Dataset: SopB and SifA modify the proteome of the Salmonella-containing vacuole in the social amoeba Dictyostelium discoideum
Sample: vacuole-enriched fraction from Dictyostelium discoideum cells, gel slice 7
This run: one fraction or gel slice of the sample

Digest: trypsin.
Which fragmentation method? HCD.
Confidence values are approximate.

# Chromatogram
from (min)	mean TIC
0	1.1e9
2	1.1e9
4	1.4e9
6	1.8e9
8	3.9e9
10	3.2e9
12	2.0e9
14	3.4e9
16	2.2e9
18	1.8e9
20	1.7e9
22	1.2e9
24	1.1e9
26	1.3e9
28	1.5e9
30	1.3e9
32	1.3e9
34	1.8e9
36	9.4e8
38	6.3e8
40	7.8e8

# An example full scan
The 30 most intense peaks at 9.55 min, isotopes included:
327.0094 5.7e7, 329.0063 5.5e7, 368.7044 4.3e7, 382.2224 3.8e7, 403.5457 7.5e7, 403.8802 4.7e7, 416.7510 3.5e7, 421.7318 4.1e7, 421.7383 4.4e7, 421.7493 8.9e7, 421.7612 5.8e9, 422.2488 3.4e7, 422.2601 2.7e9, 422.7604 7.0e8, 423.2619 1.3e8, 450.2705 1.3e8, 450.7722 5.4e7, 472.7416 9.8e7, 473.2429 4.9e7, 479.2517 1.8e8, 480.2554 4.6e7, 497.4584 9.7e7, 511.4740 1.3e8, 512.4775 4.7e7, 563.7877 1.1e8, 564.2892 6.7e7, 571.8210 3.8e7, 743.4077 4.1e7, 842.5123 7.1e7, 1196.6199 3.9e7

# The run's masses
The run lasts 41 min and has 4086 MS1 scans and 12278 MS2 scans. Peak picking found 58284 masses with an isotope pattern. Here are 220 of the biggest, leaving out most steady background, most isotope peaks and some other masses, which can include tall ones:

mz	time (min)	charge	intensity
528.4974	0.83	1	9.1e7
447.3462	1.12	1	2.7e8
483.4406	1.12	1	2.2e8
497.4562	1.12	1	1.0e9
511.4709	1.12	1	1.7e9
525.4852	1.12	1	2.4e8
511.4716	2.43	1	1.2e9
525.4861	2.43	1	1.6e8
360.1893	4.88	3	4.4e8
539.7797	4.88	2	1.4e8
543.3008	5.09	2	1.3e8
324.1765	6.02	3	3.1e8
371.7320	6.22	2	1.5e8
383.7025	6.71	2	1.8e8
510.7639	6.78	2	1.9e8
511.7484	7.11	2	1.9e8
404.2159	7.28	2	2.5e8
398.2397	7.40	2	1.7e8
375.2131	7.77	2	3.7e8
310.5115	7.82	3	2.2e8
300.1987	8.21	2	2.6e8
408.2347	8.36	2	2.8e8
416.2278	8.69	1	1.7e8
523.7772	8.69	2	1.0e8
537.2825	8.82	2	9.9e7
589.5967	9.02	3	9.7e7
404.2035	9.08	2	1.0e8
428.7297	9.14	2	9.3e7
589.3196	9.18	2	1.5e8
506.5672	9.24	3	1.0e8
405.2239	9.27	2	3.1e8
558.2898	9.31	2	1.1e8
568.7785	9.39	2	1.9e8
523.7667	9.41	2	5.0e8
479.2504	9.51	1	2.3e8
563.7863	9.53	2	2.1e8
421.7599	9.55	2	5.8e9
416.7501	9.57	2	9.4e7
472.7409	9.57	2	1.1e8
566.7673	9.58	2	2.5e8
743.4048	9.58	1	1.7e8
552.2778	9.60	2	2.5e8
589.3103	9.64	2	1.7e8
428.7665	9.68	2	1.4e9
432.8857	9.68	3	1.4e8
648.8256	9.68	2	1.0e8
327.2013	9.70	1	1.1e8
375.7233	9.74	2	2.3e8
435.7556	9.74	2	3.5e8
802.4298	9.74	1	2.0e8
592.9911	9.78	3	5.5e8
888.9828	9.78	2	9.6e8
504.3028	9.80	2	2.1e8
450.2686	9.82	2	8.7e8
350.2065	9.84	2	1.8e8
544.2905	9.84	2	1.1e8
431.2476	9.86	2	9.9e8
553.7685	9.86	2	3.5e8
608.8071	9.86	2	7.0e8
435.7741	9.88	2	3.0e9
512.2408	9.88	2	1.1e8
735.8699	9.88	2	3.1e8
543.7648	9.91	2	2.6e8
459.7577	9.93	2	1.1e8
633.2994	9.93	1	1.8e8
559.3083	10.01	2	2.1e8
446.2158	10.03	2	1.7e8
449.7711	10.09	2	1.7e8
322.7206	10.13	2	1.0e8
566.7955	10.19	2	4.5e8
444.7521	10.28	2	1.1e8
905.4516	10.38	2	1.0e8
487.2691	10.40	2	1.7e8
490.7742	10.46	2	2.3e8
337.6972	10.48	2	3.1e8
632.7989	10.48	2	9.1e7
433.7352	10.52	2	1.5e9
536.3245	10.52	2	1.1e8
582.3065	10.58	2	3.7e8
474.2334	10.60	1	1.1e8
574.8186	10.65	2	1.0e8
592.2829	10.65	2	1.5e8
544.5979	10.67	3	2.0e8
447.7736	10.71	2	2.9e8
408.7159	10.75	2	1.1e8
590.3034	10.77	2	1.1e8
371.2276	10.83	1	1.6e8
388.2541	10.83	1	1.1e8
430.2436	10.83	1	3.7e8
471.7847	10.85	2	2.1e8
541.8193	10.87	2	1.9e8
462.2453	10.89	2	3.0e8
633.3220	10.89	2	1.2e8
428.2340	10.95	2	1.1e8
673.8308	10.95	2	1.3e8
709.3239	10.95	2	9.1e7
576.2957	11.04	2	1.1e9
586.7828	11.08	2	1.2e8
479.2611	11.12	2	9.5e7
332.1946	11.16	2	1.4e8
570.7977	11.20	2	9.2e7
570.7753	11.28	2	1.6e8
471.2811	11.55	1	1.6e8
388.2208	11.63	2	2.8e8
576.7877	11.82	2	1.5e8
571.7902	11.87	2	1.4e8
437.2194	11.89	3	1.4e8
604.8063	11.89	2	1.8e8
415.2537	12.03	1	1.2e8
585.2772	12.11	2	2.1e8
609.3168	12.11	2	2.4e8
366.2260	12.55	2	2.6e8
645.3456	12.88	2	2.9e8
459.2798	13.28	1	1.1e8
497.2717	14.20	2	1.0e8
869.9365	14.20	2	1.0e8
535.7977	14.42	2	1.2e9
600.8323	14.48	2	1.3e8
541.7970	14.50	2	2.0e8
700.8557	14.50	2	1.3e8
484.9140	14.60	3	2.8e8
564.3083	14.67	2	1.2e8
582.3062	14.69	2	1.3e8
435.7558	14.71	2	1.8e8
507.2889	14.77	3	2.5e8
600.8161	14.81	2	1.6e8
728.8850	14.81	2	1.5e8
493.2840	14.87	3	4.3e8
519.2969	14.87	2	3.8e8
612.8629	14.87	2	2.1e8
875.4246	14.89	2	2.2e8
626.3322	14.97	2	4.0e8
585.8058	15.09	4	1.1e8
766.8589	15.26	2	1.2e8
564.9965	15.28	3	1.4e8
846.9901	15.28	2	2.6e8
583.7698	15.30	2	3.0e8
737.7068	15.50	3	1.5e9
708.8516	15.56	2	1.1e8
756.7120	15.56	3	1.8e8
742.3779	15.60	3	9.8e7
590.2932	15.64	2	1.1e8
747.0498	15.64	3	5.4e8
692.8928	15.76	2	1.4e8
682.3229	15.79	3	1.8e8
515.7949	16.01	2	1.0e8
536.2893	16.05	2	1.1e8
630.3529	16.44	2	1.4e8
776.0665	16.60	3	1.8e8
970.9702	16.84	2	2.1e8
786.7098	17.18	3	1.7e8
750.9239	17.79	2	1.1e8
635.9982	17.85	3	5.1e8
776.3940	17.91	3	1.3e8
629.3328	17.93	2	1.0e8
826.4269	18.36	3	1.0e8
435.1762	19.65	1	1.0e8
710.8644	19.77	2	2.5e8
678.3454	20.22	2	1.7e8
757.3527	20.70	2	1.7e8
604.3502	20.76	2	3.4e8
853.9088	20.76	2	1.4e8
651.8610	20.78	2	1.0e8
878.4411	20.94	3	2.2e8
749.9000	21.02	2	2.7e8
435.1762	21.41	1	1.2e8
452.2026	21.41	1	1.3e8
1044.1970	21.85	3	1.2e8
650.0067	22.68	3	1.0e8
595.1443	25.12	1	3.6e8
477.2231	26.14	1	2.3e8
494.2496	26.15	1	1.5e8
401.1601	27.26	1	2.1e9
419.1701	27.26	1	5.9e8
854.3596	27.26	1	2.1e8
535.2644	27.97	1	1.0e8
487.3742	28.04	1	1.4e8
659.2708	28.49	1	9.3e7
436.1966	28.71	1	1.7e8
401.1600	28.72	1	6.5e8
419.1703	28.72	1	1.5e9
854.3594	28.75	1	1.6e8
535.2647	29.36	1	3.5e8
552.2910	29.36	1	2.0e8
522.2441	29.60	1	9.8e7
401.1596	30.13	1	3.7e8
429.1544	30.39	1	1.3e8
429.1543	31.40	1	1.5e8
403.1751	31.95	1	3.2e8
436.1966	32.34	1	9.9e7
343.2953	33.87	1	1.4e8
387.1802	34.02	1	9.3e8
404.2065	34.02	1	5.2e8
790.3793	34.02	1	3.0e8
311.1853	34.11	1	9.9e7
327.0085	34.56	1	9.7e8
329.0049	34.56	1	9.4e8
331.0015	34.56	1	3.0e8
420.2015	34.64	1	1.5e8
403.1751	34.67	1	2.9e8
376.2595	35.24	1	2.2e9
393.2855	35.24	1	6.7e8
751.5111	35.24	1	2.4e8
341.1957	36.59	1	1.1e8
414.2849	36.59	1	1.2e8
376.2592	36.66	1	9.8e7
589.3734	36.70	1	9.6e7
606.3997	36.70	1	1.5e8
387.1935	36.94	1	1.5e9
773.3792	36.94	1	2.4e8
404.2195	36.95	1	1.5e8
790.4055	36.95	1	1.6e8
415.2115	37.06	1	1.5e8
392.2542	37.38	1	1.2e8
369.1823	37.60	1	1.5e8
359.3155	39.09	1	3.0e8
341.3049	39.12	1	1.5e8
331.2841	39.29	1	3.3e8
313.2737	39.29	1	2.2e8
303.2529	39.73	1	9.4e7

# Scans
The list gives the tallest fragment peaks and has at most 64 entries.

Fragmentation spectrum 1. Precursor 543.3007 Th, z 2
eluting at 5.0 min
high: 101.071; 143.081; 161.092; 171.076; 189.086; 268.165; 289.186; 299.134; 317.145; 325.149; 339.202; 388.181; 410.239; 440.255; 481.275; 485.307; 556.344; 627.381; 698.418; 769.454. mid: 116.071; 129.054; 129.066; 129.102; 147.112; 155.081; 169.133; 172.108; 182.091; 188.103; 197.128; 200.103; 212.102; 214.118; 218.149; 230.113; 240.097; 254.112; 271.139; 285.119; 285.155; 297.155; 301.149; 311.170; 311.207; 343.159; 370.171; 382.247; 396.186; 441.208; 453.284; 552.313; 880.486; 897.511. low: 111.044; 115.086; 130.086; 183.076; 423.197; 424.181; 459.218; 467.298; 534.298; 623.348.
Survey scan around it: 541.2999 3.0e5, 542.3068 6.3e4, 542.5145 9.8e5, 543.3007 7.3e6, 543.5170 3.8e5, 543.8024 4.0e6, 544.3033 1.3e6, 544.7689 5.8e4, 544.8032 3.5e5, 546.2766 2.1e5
Suggested sequence: STQAAAAPVAAK
ID confidence: near certain, 99%
Competing matches: nothing close
Fragment annotation: imm Q = 101.071, internal-AA-CO = 115.086, y1-H2O = 129.102, y1-NH3 = 130.086, internal-AA = 143.081, y1 = 147.112, a2 = 161.092, internal-PV-CO = 169.133, b2-H2O = 171.076, internal-QA-CO = 172.108, b2 = 189.086, internal-PV = 197.128, internal-QA = 200.103, internal-TQ-H2O = 212.102, internal-AAA = 214.118, y2 = 218.149, internal-TQ = 230.113, internal-APV = 268.165, internal-QAA = 271.139, internal-AAAA = 285.155, y3 = 289.186, b3-H2O = 299.134, internal-TQA = 301.149, internal-AAAP = 311.170, b3 = 317.145, internal-AAPV = 339.202, b4-H2O = 370.171, b4 = 388.181, b5-H2O = 441.208, b5 = 459.218, y5 = 485.307, precursor-H2O²⁺ = 534.298, y6 = 556.344, y7 = 627.381, y8 = 698.418, y9 = 769.454, y10-NH3 = 880.486, y10 = 897.511

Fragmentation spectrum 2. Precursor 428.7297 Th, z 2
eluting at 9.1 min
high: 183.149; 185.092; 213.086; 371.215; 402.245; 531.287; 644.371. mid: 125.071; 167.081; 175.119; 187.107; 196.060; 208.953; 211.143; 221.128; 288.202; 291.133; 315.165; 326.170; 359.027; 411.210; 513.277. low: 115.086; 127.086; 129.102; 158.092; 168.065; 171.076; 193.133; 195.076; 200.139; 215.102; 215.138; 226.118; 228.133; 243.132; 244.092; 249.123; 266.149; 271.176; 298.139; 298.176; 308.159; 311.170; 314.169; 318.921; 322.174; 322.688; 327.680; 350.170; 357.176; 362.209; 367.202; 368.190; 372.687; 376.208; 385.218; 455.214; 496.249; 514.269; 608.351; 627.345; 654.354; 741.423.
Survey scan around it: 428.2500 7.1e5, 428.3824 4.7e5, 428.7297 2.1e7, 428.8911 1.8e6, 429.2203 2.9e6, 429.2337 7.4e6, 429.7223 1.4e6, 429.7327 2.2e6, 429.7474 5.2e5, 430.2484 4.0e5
Suggested sequence: DPIENIR
ID confidence: near certain, 99%
Competing matches: nothing close
Fragment annotation: y1-NH3 = 158.092, y1 = 175.119, internal-PI-CO = 183.149, a2 = 185.092, b2-H2O = 195.076, internal-NI-CO = 200.139, internal-PI = 211.143, b2 = 213.086, internal-IE-CO = 215.138, internal-NI = 228.133, internal-IE = 243.132, internal-EN = 244.092, y4²⁺ = 266.149, y2-NH3 = 271.176, y2 = 288.202, a3 = 298.176, b3-H2O = 308.159, y5²⁺ = 322.688, b3 = 326.170, internal-IEN = 357.176, y6-H2O²⁺ = 362.209, y6²⁺ = 371.215, y3-NH3 = 385.218, y3 = 402.245, b4 = 455.214, y4-H2O = 513.277, y4 = 531.287, y5-NH3 = 627.345, y5 = 644.371, y6 = 741.423

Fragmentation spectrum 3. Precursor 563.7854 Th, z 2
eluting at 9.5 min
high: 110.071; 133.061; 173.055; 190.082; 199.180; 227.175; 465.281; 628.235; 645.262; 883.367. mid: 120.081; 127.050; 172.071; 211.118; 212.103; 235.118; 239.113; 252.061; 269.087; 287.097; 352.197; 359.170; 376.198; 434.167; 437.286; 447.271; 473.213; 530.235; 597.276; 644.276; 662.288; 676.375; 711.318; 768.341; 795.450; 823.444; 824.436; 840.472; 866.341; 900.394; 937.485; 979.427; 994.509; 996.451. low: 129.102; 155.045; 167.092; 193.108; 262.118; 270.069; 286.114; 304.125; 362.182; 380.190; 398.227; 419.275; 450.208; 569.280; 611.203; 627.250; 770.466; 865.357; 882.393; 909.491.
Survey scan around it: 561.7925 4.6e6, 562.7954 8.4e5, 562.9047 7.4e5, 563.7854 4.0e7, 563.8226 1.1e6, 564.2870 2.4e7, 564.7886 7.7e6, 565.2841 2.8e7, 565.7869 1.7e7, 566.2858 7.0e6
Suggested sequence: IITHPNFNGN
ID confidence: near certain, 99%
Competing matches: nothing close
Fragment annotation: imm H = 110.071, imm F = 120.081, y1 = 133.061, y2-H2O = 172.071, y2-NH3 = 173.055, y2 = 190.082, a2 = 199.180, internal-TH-CO = 211.118, internal-PN = 212.103, b2 = 227.175, internal-HP = 235.118, internal-TH = 239.113, internal-NF = 262.118, y3-H2O = 286.114, y3-NH3 = 287.097, y3 = 304.125, internal-ITH = 352.197, internal-PNF = 359.170, y4-NH3 = 434.167, a4 = 437.286, b4-H2O = 447.271, internal-THPN = 450.208, b4 = 465.281, internal-PNFN = 473.213, internal-PNFNG = 530.235, y6-NH3 = 645.262, y6 = 662.288, b6 = 676.375, a7 = 795.450, b7 = 823.444, y8-NH3 = 883.367, y8 = 900.394, a8 = 909.491, b8 = 937.485, b9 = 994.509, y9-NH3 = 996.451

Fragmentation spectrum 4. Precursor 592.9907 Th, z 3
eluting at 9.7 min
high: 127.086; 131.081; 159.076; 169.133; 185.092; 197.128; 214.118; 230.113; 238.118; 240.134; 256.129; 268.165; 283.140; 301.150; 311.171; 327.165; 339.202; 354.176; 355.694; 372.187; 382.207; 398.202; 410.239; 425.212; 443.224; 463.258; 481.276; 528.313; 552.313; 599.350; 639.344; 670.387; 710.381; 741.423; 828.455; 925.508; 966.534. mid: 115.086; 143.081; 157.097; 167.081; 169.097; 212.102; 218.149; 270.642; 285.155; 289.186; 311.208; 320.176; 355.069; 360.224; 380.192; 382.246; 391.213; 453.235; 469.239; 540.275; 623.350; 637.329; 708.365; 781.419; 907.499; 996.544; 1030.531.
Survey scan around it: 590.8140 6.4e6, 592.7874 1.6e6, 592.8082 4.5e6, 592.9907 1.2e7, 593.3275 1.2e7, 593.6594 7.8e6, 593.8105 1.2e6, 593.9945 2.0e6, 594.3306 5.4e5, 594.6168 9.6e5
Suggested sequence: SAAAAAPVAAAPSAAAPAAAAK
ID confidence: near certain, 99%
Competing matches: nothing close
Fragment annotation: internal-AA-CO = 115.086, a2 = 131.081, internal-AA = 143.081, internal-PS-CO = 157.097, b2 = 159.076, internal-PS-H2O = 167.081, internal-AP = 169.097, internal-PV-CO = 169.133, internal-PS = 185.092, internal-PV = 197.128, b3-H2O = 212.102, internal-AAA = 214.118, y2 = 218.149, b3 = 230.113, internal-APS-H2O = 238.118, internal-AAP = 240.134, internal-APS = 256.129, internal-APV = 268.165, b4-H2O = 283.140, internal-AAAA = 285.155, y3 = 289.186, b4 = 301.150, internal-AAAP = 311.171, internal-AAPS = 327.165, internal-AAPV = 339.202, b5-H2O = 354.176, y4 = 360.224, b5 = 372.187, internal-PAAAA = 382.207, internal-PSAAA = 398.202, internal-PVAAA = 410.239, b6-H2O = 425.212, b6 = 443.224, y11²⁺ = 463.258, y6 = 528.313, b7 = 540.275, y7 = 599.350, b8 = 639.344, y8 = 670.387, b9 = 710.381, y9 = 741.423, b10 = 781.419, y10 = 828.455, y11-H2O = 907.499, y11 = 925.508, y12 = 996.544

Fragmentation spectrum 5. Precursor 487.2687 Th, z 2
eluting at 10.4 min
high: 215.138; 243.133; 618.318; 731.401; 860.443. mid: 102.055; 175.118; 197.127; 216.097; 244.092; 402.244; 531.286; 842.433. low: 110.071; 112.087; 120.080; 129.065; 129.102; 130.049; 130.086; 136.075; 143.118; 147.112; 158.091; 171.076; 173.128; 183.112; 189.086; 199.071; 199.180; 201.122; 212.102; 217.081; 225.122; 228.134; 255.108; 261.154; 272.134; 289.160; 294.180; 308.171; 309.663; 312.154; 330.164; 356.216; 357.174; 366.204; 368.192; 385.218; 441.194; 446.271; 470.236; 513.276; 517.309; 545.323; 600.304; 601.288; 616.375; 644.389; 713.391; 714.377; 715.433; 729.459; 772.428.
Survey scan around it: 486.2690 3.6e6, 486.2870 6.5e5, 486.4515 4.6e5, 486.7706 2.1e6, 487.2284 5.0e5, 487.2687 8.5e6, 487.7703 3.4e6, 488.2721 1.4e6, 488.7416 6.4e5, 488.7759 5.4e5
Suggested sequence: IEISELNR
ID confidence: near certain, 99%
Competing matches: nothing close
Fragment annotation: imm E = 102.055, imm R-NH3 = 112.087, y1-NH3 = 158.091, internal-IS-CO = 173.128, y1 = 175.118, internal-IS-H2O = 183.112, internal-SE-CO = 189.086, internal-SE-H2O = 199.071, internal-IS = 201.122, a2 = 215.138, internal-SE = 217.081, b2-H2O = 225.122, internal-LN = 228.134, b2 = 243.133, y2-NH3 = 272.134, y2 = 289.160, y5²⁺ = 309.663, internal-EIS-H2O = 312.154, internal-EIS = 330.164, b3 = 356.216, internal-ELN = 357.174, y6²⁺ = 366.204, y3-NH3 = 385.218, y3 = 402.244, y4-H2O = 513.276, y4 = 531.286, y5-H2O = 600.304, y5-NH3 = 601.288, y5 = 618.318, y6-H2O = 713.391, y6-NH3 = 714.377, y6 = 731.401, y7-H2O = 842.433, y7 = 860.443

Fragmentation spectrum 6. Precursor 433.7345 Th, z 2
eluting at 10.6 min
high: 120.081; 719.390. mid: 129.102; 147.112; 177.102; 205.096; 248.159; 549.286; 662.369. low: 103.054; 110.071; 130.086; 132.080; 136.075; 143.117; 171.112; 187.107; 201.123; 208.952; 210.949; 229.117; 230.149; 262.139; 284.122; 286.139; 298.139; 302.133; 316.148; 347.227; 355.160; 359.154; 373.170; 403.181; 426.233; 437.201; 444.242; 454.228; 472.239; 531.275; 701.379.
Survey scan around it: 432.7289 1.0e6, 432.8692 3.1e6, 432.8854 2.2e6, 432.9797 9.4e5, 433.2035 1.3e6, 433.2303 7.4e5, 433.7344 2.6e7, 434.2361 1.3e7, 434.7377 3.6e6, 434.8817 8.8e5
Suggested sequence: FGIDSVTK
ID confidence: near certain, 99%
Competing matches: nothing close
Fragment annotation: imm F = 120.081, y1-H2O = 129.102, y1-NH3 = 130.086, internal-GI-CO = 143.117, y1 = 147.112, internal-GI = 171.112, a2 = 177.102, internal-SV = 187.107, internal-VT = 201.123, b2 = 205.096, internal-ID = 229.117, y2-H2O = 230.149, y2 = 248.159, internal-DSV-H2O = 284.122, internal-GID = 286.139, internal-IDS-H2O = 298.139, internal-DSV = 302.133, internal-IDS = 316.148, y3 = 347.227, internal-GIDS = 373.170, internal-DSVT = 403.181, y5-H2O = 531.275, y5 = 549.286, y6 = 662.369, y7-H2O = 701.379, y7 = 719.390

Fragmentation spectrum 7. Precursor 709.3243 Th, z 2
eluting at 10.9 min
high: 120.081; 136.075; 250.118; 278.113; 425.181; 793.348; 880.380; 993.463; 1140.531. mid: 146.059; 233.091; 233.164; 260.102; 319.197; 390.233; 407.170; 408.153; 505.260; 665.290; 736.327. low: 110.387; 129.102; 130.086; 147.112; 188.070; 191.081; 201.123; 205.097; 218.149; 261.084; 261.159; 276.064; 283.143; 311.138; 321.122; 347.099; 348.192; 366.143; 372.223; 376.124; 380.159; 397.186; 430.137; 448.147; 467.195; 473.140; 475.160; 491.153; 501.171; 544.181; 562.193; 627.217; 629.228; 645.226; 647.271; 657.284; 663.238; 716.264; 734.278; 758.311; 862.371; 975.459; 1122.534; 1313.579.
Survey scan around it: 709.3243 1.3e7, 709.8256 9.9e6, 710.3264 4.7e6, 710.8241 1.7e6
Suggested sequence: NYFISGAC(+57.02)DATAK
ID confidence: near certain, 99%
Competing matches: nothing close
Fragment annotation: imm F = 120.081, y1-H2O = 129.102, y1-NH3 = 130.086, imm Y = 136.075, y1 = 147.112, y2-NH3 = 201.123, y2 = 218.149, internal-FI-CO = 233.164, a2 = 250.118, b2-H2O = 260.102, b2-NH3 = 261.084, internal-FI = 261.159, internal-C(+57.02)D = 276.064, b2 = 278.113, internal-YF-CO = 283.143, internal-YF = 311.138, y3 = 319.197, internal-AC(+57.02)D = 347.099, internal-FIS = 348.192, y4-H2O = 372.223, internal-SGAC(+57.02) = 376.124, y4 = 390.233, b3-H2O = 407.170, b3-NH3 = 408.153, b3 = 425.181, internal-C(+57.02)DAT = 448.147, y5 = 505.260, y6 = 665.290, y7 = 736.327, y8 = 793.348, y9-H2O = 862.371, y9 = 880.380, y10-H2O = 975.459, y10 = 993.463, y11 = 1140.531

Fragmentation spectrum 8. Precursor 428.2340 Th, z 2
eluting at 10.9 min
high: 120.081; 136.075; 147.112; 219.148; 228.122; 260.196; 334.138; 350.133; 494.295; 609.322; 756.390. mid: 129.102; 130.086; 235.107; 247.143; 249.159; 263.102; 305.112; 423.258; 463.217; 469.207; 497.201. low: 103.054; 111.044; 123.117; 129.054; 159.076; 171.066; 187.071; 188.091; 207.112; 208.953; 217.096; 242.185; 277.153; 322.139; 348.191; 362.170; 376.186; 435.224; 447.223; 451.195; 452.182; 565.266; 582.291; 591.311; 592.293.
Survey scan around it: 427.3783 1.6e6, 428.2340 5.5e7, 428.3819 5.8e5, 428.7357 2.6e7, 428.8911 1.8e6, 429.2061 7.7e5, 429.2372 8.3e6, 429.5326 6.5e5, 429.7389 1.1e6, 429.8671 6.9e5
Suggested sequence: VFDAYIK
ID confidence: near certain, 99%
Competing matches: nothing close
Fragment annotation: imm F = 120.081, y1-H2O = 129.102, y1-NH3 = 130.086, imm Y = 136.075, y1 = 147.112, internal-DA-CO = 159.076, internal-DA = 187.071, internal-AY-CO = 207.112, a2 = 219.148, internal-AY = 235.107, y2-H2O = 242.185, b2 = 247.143, internal-YI-CO = 249.159, y2 = 260.196, internal-FD = 263.102, internal-YI = 277.153, internal-FDA = 334.138, internal-AYI = 348.191, internal-DAY = 350.133, b3 = 362.170, y3 = 423.258, internal-DAYI = 463.217, y4 = 494.295, internal-FDAY = 497.201, y5-H2O = 591.311, y5-NH3 = 592.293, y5 = 609.322, y6 = 756.390

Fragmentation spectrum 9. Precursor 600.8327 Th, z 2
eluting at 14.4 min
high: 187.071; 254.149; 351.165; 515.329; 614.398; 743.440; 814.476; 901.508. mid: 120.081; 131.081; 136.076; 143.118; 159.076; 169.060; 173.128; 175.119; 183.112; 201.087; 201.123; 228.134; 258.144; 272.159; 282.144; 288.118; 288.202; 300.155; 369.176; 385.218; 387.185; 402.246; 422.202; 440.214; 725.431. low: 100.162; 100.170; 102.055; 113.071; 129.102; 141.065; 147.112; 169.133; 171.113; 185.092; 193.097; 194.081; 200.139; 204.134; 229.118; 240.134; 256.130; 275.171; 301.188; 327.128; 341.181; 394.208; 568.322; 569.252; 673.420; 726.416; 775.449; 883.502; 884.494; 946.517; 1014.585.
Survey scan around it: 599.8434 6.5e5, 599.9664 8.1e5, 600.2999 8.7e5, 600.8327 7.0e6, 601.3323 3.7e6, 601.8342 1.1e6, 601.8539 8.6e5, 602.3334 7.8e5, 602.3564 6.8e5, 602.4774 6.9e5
Suggested sequence: EGISAEVINLR
ID confidence: near certain, 99%
Competing matches: nothing close
Fragment annotation: a1 = 102.055, internal-GI-CO = 143.118, a2 = 159.076, b2-H2O = 169.060, internal-GI = 171.113, internal-IS-CO = 173.128, y1 = 175.119, internal-IS-H2O = 183.112, b2 = 187.071, internal-IN-CO = 200.139, internal-AE = 201.087, internal-IS = 201.123, internal-IN = 228.134, internal-EV = 229.118, internal-GIS-H2O = 240.134, internal-GIS = 258.144, a3 = 272.159, b3-H2O = 282.144, internal-SAE = 288.118, y2 = 288.202, b3 = 300.155, b4-H2O = 369.176, y3-NH3 = 385.218, b4 = 387.185, y3 = 402.246, b5-H2O = 440.214, y4 = 515.329, b6-H2O = 569.252, y5 = 614.398, y6-H2O = 725.431, y6-NH3 = 726.416, y6 = 743.440, y7 = 814.476, y8-H2O = 883.502, y8 = 901.508, y9 = 1014.585

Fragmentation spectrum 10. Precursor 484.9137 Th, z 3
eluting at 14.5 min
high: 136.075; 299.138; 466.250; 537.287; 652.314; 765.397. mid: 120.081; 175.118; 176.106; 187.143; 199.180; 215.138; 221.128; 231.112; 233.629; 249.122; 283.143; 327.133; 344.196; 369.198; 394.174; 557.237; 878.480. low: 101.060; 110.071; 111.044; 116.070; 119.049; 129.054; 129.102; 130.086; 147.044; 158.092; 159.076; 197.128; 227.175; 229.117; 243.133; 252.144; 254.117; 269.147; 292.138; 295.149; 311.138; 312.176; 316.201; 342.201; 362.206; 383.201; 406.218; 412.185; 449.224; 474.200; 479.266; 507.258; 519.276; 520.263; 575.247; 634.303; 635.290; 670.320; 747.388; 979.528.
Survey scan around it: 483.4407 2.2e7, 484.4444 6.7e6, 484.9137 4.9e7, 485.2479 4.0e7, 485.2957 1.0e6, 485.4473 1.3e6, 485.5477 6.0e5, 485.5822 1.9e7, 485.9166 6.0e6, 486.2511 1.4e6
Suggested sequence: YYFTIIDAPGHR
ID confidence: near certain, 99%
Competing matches: nothing close
Fragment annotation: imm H = 110.071, imm F = 120.081, imm Y = 136.075, y1-NH3 = 158.092, y1 = 175.118, internal-TI-CO = 187.143, internal-TI-H2O = 197.128, internal-II-CO = 199.180, internal-TI = 215.138, internal-FT-CO = 221.128, internal-II = 227.175, internal-ID = 229.117, internal-FT-H2O = 231.112, y4²⁺ = 233.629, internal-FT = 249.122, y5²⁺ = 269.147, internal-YF-CO = 283.143, internal-PGH = 292.138, y2-NH3 = 295.149, a2 = 299.138, internal-YF = 311.138, y2 = 312.176, b2 = 327.133, internal-IID = 342.201, internal-FTI-H2O = 344.196, internal-FTI = 362.206, y3 = 369.198, y7²⁺ = 383.201, internal-YFT-H2O = 394.174, internal-YFT = 412.185, y4-NH3 = 449.224, y4 = 466.250, b3 = 474.200, y5-NH3 = 520.263, y5 = 537.287, b4-H2O = 557.237, b4 = 575.247, y6-H2O = 634.303, y6-NH3 = 635.290, y6 = 652.314, b5-H2O = 670.320, y7-H2O = 747.388, y7 = 765.397, y8 = 878.480, y9 = 979.528

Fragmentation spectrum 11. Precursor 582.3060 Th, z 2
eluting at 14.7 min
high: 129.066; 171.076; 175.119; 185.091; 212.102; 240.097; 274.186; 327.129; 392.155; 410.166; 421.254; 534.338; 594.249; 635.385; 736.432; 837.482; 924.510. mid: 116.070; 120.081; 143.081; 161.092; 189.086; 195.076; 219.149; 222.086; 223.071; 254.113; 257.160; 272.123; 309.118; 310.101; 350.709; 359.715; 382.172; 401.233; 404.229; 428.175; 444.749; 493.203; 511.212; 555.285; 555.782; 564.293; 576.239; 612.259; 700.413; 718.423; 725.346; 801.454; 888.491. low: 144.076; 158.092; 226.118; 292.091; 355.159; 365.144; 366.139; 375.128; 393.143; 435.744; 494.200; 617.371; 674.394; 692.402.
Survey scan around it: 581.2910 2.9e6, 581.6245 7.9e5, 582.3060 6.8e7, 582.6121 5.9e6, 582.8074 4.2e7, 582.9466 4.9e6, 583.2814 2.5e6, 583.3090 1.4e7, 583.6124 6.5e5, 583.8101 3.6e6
Suggested sequence: (-17.03)-QQSTTTLFVR
ID confidence: near certain, 99%
Competing matches: nothing close
Fragment annotation: imm F = 120.081, y1-NH3 = 158.092, internal-ST-CO = 161.092, internal-ST-H2O = 171.076, y1 = 175.119, internal-ST = 189.086, a2 = 212.102, b2-H2O = 222.086, b2-NH3 = 223.071, b2 = 240.097, y2-NH3 = 257.160, y2 = 274.186, b3-H2O = 309.118, b3-NH3 = 310.101, b3 = 327.129, y6-H2O²⁺ = 359.715, y3-NH3 = 404.229, b4-H2O = 410.166, y3 = 421.254, b4 = 428.175, b5-H2O = 511.212, y4 = 534.338, b6-H2O = 612.259, y5-H2O = 617.371, y5 = 635.385, y6-H2O = 718.423, b7-H2O = 725.346, y6 = 736.432, y7 = 837.482, y8 = 924.510

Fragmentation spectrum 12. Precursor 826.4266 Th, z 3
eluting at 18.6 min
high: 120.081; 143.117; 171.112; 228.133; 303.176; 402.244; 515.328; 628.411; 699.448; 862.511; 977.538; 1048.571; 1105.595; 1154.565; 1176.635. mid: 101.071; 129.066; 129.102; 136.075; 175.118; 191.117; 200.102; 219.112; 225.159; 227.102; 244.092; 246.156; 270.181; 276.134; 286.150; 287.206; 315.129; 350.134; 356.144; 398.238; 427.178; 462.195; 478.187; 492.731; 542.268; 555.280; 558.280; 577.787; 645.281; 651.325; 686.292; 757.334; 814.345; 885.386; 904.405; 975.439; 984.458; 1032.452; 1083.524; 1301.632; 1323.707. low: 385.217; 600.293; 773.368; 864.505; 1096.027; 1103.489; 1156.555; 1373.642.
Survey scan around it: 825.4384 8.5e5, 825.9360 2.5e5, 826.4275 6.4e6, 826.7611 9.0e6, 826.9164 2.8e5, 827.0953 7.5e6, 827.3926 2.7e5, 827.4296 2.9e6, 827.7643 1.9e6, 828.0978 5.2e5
Suggested sequence: GIVQSDKPEEAFAGADYALLVGAR
ID confidence: near certain, 99%
Competing matches: nothing close
Fragment annotation: imm Q = 101.071, imm F = 120.081, internal-AG = 129.066, imm Y = 136.075, a2 = 143.117, b2 = 171.112, y1 = 175.118, internal-AF-CO = 191.117, internal-AGA = 200.102, internal-AF = 219.112, internal-PE = 227.102, internal-VQ = 228.133, internal-GAD = 244.092, y2 = 246.156, b3 = 270.181, internal-FAG = 276.134, y3-NH3 = 286.150, y3 = 303.176, internal-AGAD = 315.129, internal-ADY = 350.134, internal-PEE = 356.144, y4-NH3 = 385.217, b4 = 398.238, y4 = 402.244, internal-PEEA = 427.178, y5 = 515.328, b10²⁺ = 542.268, b11²⁺ = 577.787, b6 = 600.293, y6 = 628.411, internal-PEEAFA = 645.281, b12²⁺ = 651.325, y7 = 699.448, y8 = 862.511, y9 = 977.538, y10 = 1048.571, b10 = 1083.524, y21-NH3²⁺ = 1096.027, y11 = 1105.595, b11 = 1154.565, y12 = 1176.635, b12 = 1301.632, y13 = 1323.707

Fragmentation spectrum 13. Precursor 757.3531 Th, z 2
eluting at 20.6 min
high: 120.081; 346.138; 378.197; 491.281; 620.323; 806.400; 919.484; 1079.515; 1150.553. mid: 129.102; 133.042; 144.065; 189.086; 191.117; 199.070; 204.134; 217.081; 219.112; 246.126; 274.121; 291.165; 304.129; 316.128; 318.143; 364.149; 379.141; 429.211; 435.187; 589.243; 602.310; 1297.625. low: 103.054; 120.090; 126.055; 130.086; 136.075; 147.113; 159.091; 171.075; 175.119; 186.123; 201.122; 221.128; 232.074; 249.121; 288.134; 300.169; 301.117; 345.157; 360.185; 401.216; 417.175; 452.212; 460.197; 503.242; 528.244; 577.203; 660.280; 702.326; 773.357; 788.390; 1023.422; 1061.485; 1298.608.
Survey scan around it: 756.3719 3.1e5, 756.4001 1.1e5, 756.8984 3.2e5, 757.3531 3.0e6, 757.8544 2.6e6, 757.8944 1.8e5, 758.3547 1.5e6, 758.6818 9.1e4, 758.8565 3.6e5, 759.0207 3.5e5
Suggested sequence: DTFAC(+57.02)LWELSSGK
ID confidence: near certain, 99%
Competing matches: nothing close
Fragment annotation: imm F = 120.081, y1-H2O = 129.102, y1-NH3 = 130.086, imm C(cam) = 133.042, y1 = 147.113, imm W = 159.091, y2-H2O = 186.123, a2 = 189.086, internal-FA-CO = 191.117, b2-H2O = 199.070, internal-LS = 201.122, y2 = 204.134, b2 = 217.081, internal-FA = 219.112, internal-TF-CO = 221.128, internal-AC(+57.02) = 232.074, internal-C(+57.02)L-CO = 246.126, internal-TF = 249.121, internal-C(+57.02)L = 274.121, internal-WE-CO = 288.134, y3 = 291.165, internal-LW = 300.169, internal-WE = 316.128, internal-AC(+57.02)L = 345.157, b3-H2O = 346.138, y4-H2O = 360.185, b3 = 364.149, y4 = 378.197, internal-FAC(+57.02) = 379.141, b4-H2O = 417.175, internal-LWE = 429.211, b4 = 435.187, internal-C(+57.02)LW = 460.197, y5 = 491.281, b5-H2O = 577.203, internal-C(+57.02)LWE = 589.243, y6-H2O = 602.310, y6 = 620.323, y7-H2O = 788.390, y7 = 806.400, y8 = 919.484, b8 = 1023.422, y9 = 1079.515, y10 = 1150.553, y11 = 1297.625

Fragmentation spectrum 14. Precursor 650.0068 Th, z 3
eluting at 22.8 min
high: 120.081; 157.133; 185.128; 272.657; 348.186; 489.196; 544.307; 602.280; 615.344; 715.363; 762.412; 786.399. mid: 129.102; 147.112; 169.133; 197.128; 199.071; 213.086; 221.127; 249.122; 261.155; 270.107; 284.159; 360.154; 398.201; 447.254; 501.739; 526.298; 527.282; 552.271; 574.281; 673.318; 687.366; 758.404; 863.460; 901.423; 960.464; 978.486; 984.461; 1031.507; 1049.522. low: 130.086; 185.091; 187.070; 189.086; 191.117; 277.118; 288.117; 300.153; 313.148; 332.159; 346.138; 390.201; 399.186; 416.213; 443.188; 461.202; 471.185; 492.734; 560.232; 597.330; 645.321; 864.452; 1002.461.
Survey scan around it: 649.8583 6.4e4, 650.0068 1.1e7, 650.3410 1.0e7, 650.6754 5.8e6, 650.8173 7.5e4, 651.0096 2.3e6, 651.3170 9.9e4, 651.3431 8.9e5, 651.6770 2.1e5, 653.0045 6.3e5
Suggested sequence: LAPDFEILADTFAPVSNK
ID confidence: near certain, 99%
Competing matches: nothing close
Fragment annotation: imm F = 120.081, y1-H2O = 129.102, y1-NH3 = 130.086, y1 = 147.112, a2 = 157.133, internal-PV-CO = 169.133, internal-PD-CO = 185.091, b2 = 185.128, internal-AD = 187.070, internal-PV = 197.128, internal-PD = 213.086, internal-TF-CO = 221.127, internal-TF = 249.122, y2 = 261.155, internal-ADT-H2O = 270.107, y5²⁺ = 272.657, internal-FE = 277.118, internal-PVS = 284.159, internal-ADT = 288.117, internal-LAD = 300.153, y3 = 348.186, internal-PDF = 360.154, internal-FEI = 390.201, internal-PVSN = 398.201, y4 = 447.254, internal-PDFE = 489.196, y5-H2O = 526.298, y5-NH3 = 527.282, y5 = 544.307, y6-H2O = 597.330, internal-PDFEI = 602.280, y6 = 615.344, a6 = 645.321, b6 = 673.318, internal-PDFEIL = 715.363, a7 = 758.404, y7 = 762.412, b7 = 786.399, y8 = 863.460, y9 = 978.486, y10-H2O = 1031.507, y10 = 1049.522

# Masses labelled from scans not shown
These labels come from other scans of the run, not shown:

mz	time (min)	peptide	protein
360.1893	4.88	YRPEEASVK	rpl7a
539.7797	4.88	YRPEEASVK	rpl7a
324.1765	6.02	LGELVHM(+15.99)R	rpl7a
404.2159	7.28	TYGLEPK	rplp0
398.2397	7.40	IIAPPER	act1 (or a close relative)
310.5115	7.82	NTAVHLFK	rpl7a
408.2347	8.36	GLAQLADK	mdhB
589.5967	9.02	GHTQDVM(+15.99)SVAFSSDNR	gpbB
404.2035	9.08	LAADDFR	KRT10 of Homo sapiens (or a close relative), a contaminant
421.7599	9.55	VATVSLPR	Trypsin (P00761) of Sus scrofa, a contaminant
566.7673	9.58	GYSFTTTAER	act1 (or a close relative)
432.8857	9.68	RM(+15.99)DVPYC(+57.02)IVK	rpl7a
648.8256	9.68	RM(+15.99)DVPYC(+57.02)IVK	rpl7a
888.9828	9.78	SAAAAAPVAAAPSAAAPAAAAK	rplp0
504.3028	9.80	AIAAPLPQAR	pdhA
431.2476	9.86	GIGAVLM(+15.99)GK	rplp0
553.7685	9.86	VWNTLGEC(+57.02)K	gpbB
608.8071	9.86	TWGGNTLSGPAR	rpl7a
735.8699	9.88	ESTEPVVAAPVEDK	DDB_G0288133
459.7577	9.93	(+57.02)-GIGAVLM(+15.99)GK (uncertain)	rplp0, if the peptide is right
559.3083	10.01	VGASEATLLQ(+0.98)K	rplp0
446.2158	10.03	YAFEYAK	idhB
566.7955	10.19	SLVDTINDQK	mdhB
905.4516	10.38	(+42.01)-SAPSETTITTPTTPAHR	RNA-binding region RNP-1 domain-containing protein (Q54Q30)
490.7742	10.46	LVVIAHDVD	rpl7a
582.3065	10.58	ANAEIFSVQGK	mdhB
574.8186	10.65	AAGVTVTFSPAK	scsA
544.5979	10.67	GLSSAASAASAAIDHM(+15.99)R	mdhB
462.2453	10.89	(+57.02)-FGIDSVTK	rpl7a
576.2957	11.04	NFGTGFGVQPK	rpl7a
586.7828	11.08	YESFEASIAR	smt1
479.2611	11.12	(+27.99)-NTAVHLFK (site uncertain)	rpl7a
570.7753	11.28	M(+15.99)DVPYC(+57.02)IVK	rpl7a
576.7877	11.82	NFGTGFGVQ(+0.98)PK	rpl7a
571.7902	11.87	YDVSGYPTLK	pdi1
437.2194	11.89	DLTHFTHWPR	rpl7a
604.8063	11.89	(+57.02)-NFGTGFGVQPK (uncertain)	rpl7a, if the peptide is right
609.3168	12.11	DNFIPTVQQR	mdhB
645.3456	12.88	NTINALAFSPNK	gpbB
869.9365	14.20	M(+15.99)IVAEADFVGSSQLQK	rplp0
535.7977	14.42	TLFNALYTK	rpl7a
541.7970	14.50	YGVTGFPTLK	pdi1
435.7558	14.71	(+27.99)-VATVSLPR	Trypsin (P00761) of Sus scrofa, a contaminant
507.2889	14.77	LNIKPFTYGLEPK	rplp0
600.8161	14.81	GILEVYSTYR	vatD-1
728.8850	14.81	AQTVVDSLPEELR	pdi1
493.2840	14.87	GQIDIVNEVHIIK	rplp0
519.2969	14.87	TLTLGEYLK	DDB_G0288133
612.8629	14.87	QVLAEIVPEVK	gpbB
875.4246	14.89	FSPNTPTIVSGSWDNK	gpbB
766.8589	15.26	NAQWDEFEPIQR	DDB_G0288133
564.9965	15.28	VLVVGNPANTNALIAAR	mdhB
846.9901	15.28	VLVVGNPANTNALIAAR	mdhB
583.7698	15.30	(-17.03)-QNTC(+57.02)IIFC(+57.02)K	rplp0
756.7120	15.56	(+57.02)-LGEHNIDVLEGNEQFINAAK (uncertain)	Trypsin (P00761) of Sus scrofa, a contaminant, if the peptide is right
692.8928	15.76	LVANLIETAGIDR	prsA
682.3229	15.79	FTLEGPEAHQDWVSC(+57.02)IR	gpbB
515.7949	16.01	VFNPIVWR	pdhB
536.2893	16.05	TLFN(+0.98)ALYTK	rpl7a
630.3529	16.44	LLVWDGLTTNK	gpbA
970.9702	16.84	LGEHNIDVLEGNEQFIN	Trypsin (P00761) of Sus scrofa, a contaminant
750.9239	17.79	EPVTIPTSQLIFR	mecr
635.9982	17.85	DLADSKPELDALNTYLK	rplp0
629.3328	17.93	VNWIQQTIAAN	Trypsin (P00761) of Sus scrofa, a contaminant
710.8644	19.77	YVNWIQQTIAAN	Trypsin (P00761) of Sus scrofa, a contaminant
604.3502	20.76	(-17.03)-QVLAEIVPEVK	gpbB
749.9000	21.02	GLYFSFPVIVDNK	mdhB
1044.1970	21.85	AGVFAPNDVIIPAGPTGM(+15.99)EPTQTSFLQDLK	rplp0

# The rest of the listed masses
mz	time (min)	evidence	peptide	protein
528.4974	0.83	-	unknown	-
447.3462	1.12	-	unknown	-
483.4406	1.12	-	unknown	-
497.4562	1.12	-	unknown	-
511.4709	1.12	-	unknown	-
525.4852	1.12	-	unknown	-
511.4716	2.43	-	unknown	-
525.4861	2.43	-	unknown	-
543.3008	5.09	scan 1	STQAAAAPVAAK	DDB_G0288133
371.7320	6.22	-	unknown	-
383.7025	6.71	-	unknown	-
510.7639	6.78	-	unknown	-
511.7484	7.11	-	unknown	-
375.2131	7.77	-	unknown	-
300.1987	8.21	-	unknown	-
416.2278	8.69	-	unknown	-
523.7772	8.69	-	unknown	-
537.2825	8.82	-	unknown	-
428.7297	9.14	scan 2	DPIENIR	pdhA
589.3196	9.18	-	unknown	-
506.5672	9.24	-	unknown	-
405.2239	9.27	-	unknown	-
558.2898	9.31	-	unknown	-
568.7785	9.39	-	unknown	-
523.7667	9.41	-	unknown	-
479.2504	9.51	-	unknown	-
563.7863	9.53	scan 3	IITHPNFNGN	Trypsin (P00761) of Sus scrofa, a contaminant
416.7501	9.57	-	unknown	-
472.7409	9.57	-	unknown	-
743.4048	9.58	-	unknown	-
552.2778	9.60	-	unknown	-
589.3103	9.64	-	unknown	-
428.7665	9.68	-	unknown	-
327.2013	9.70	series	likely a PEG-type polymer or detergent, one of a series with steps of C2H4O	-
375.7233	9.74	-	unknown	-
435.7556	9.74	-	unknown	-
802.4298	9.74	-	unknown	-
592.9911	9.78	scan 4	SAAAAAPVAAAPSAAAPAAAAK	rplp0
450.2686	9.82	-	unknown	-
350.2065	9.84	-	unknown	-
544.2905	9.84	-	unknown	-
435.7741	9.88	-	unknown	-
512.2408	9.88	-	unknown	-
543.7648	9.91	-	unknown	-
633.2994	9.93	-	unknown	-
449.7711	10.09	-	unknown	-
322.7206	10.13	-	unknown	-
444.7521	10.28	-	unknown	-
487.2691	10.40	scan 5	IEISELNR	KRT1 of Homo sapiens (or a close relative), a contaminant
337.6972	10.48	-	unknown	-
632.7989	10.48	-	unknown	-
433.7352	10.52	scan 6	FGIDSVTK	rpl7a
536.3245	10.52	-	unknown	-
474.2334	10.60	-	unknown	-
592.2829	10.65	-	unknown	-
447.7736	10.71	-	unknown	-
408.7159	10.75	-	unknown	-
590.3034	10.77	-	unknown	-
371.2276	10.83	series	likely a PEG-type polymer or detergent, one of a series with steps of C2H4O	-
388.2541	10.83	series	likely a PEG-type polymer or detergent, one of a series with steps of C2H4O	-
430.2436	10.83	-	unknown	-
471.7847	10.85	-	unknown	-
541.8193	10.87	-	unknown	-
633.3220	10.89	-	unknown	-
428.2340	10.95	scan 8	VFDAYIK	arcA
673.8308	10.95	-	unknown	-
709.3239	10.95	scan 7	NYFISGAC(+57.02)DATAK	gpbA
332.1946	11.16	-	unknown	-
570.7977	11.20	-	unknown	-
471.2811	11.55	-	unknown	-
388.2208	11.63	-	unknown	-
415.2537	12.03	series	likely a PEG-type polymer or detergent, one of a series with steps of C2H4O	-
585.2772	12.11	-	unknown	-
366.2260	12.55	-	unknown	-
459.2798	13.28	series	likely a PEG-type polymer or detergent, one of a series with steps of C2H4O	-
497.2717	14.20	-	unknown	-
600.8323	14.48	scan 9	EGISAEVINLR	pdhB
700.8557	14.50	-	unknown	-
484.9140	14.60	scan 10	YYFTIIDAPGHR	eef1a1
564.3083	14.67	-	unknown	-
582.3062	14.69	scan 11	(-17.03)-QQSTTTLFVR	RNA-binding region RNP-1 domain-containing protein (Q54Q30)
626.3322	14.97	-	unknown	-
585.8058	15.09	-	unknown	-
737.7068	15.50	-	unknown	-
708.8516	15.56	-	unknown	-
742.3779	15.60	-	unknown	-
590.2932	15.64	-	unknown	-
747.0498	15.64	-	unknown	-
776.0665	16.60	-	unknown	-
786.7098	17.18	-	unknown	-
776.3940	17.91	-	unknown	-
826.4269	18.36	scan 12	GIVQSDKPEEAFAGADYALLVGAR	mdhB
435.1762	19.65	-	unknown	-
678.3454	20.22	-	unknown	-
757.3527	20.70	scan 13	DTFAC(+57.02)LWELSSGK	gpbB
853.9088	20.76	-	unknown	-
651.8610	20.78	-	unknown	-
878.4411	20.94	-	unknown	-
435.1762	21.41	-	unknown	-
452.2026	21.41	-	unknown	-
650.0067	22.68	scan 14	LAPDFEILADTFAPVSNK	pdi1
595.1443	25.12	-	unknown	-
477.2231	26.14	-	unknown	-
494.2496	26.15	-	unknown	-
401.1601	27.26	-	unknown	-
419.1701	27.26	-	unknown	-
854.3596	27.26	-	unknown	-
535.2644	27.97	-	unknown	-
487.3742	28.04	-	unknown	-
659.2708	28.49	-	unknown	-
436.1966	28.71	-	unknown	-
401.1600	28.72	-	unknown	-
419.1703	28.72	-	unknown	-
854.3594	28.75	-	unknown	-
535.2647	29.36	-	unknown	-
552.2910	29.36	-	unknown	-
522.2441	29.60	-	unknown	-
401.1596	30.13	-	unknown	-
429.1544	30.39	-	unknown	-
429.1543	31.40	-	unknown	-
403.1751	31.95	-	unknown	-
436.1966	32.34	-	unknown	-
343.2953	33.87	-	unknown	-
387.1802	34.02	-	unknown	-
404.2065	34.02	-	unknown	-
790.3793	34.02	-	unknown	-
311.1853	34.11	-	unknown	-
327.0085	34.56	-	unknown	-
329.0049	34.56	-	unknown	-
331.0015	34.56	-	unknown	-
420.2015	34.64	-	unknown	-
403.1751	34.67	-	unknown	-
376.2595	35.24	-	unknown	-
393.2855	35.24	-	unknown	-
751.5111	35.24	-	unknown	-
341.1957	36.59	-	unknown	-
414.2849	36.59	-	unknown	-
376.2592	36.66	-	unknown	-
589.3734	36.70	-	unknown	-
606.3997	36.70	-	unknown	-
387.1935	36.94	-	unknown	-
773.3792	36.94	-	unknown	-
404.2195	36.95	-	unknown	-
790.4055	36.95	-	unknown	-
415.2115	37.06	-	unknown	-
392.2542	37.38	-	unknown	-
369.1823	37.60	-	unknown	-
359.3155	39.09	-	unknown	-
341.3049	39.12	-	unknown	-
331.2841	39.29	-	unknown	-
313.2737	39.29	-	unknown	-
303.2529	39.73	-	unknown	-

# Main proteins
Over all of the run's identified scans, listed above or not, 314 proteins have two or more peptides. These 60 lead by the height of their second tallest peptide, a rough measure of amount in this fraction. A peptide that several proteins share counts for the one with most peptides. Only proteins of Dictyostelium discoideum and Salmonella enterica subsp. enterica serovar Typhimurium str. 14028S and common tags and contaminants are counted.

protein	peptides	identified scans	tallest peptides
Large ribosomal subunit protein eL8 (rpl7a, Q54ZD1)	38	111	1.5e9 1.2e9 1.1e9
Elongation factor 1-alpha (eef1a1, P0CT31)	24	52	1.3e9 1.1e9 2.8e8
Large ribosomal subunit protein uL10 (rplp0, P22685)	65	141	2.0e9 9.9e8 9.6e8
Trypsin (P00761, Sus scrofa), a common contaminant	21	41	5.8e9 9.1e8 2.5e8
Probable malate dehydrogenase 2, mitochondrial (mdhB, Q54D04)	39	93	4.5e8 3.7e8 2.8e8
Small ribosomal subunit protein RACK1 (gpbB, P46800)	37	96	4.1e8 3.5e8 3.4e8
Uncharacterized protein DDB_G0288133 (DDB_G0288133, Q54JD4)	16	54	3.8e8 3.1e8 1.3e8
Major actin (act1, P07830) (or a close relative)	18	35	2.5e8 1.7e8 1.2e8
Protein disulfide-isomerase 1 (pdi1, Q86IA3)	25	88	2.0e8 1.5e8 1.4e8
Ribose-phosphate pyrophosphokinase A (prsA, Q54PA9)	16	43	1.4e8 1.4e8 5.0e7
Probable cycloartenol-C-24-methyltransferase 1 (smt1, Q54I98)	18	49	1.9e8 1.2e8 8.4e7
Keratin, type II cytoskeletal 1 (KRT1, P04264, Homo sapiens), a common contaminant	28	54	1.7e8 1.1e8 8.0e7
Enoyl-[acyl-carrier-protein] reductase, mitochondrial (mecr, Q54YT4)	23	53	1.1e8 1.1e8 6.8e7
Pyruvate dehydrogenase E1 component subunit beta, mitochondrial (pdhB, Q86HX0)	17	39	1.3e8 1.0e8 7.5e7
RNA-binding region RNP-1 domain-containing protein (DDB_G0284167, Q54Q30)	14	34	1.3e8 1.0e8 8.3e7
Succinate--CoA ligase [ADP/GDP-forming] subunit alpha, mitochondrial (scsA, P36967)	13	21	1.1e8 1.0e8 2.3e7
Keratin, type I cytoskeletal 10 (KRT10, P13645, Homo sapiens), a common contaminant	22	30	1.0e8 9.4e7 7.9e7
Pyruvate dehydrogenase E1 component subunit alpha, mitochondrial (pdhA, Q54C70)	24	56	2.1e8 9.3e7 5.6e7
Guanine nucleotide-binding protein subunit beta (gpbA, P36408)	16	31	1.4e8 9.1e7 7.4e7
V-type proton ATPase subunit d (vatD-1, P54641)	21	40	1.6e8 8.1e7 8.0e7
Translocon-associated protein subunit alpha (ssr1, Q54R45)	4	7	7.6e7 7.4e7 1.1e7
Isocitrate dehydrogenase [NAD] regulatory subunit B, mitochondrial (idhB, Q54B68)	14	39	1.7e8 7.0e7 6.7e7
Actin-related protein 2/3 complex subunit 1 (arcA, O96622)	12	21	1.1e8 6.9e7 3.6e7
Large ribosomal subunit protein uL4 (rpl4, Q54Z69)	14	28	5.7e7 5.7e7 2.6e7
Outer membrane protein A (ompA, P02936, Salmonella typhimurium)	15	28	6.3e7 5.3e7 5.2e7
Isocitrate dehydrogenase [NAD] regulatory subunit A, mitochondrial (idhA, Q55BI2)	17	41	7.5e7 4.7e7 4.4e7
Major vault protein beta (mvpB, P54659)	27	33	4.3e7 4.3e7 3.9e7
Keratin, type II cytoskeletal 2 epidermal (KRT2, P35908, Homo sapiens), a common contaminant	24	33	6.0e7 3.7e7 2.8e7
Farnesyl diphosphate synthase (fps, Q9NH03)	15	27	8.2e7 3.1e7 2.1e7
Glyceraldehyde-3-phosphate dehydrogenase (gpdA, Q94469)	15	21	3.0e7 2.9e7 2.1e7
NADH dehydrogenase [ubiquinone] 1 alpha subcomplex subunit 9, mitochondrial (ndufa9, Q559Z0)	16	21	3.1e7 2.8e7 2.4e7
rRNA 2'-O-methyltransferase fibrillarin (fbl, Q55CW0)	11	15	5.2e7 2.7e7 1.4e7
Fructose-bisphosphate aldolase (fba, Q86A67)	11	13	2.9e7 2.7e7 1.6e7
Outer membrane porin protein OmpD (ompD, D0ZXQ1, Salmonella typhimurium)	7	8	9.0e7 2.7e7 2.4e7
Guanine nucleotide-binding protein alpha-4 subunit (gpaD, P34042)	17	25	4.0e7 2.4e7 2.4e7
2-oxoisovalerate dehydrogenase subunit beta, mitochondrial (bkdB, Q55FN7)	13	15	2.7e7 2.3e7 1.9e7
Translocase of outer mitochondrial membrane (tom40, Q76P15)	10	12	2.7e7 2.3e7 1.7e7
Keratin, type I cytoskeletal 9 (KRT9, P35527, Homo sapiens), a common contaminant	13	16	3.2e7 2.2e7 1.8e7
Citrate synthase, mitochondrial (cs, Q553V1)	10	13	3.5e7 2.2e7 1.2e7
Guanine nucleotide-binding protein alpha-1 subunit (gpaA, P16894)	15	23	4.6e7 2.0e7 1.6e7
Gamma-glutamyl hydrolase A (gghA, Q54LN4)	2	4	2.5e7 1.9e7
Major vault protein alpha (mvpA, P34118)	23	27	2.1e7 1.8e7 1.3e7
TatD-related DNAse (DDB_G0269630, Q55DK1)	14	16	3.8e7 1.8e7 1.5e7
RNA-binding region RNP-1 domain-containing protein (DDB_G0285361, Q54NB4)	9	10	4.5e7 1.8e7 1.5e7
Protein disulfide-isomerase 2 (pdi2, Q54EN4)	8	9	2.1e7 1.8e7 5.9e6
Ubiquitin-ribosomal protein eL40 fusion protein (ubqB, P14794) (or a close relative)	4	4	2.4e7 1.8e7 3.6e6
Protein transport protein Sec61 subunit alpha (sec61a, Q54XK2)	7	7	2.5e7 1.7e7 1.1e7
Eukaryotic translation initiation factor 3 subunit I (eif3I, Q54MT0)	12	16	1.9e7 1.6e7 1.2e7
Actin-related protein 2 (arpB, O96621)	9	15	5.0e7 1.6e7 1.2e7
Branched-chain-amino-acid aminotransferase (bcaA, Q54N47)	9	13	3.4e7 1.6e7 1.3e7
Electron transfer flavoprotein subunit alpha, mitochondrial (etfa, Q54FD7)	13	17	1.7e7 1.5e7 1.4e7
Proliferation-associated protein A (prlA, Q1ZXG4)	10	12	2.4e7 1.5e7 8.2e6
Coronin-A (corA, P27133)	9	9	2.4e7 1.5e7 7.7e6
Calcium-regulated actin-bundling protein (abpB, P24005)	11	14	2.4e7 1.4e7 1.0e7
3-ketodihydrosphingosine reductase (ksrA-1, Q556J2)	10	11	2.7e7 1.4e7 5.8e6
Short-chain dehydrogenase/reductase family protein (DDB_G0271720, Q75JE7)	7	8	1.6e7 1.4e7 6.3e6
Aspartate aminotransferase, mitochondrial (aatA, Q55F21)	6	6	1.5e7 1.4e7 7.3e6
Large ribosomal subunit protein uL14 (rpl23, Q54G86)	4	4	1.6e7 1.4e7 6.3e6
Vegetative-specific protein H5 (cinB, P14326)	7	11	1.9e7 1.3e7 1.2e7
Outer membrane porin C (ompC, P0A263, Salmonella typhimurium)	6	7	1.4e7 1.3e7 6.7e6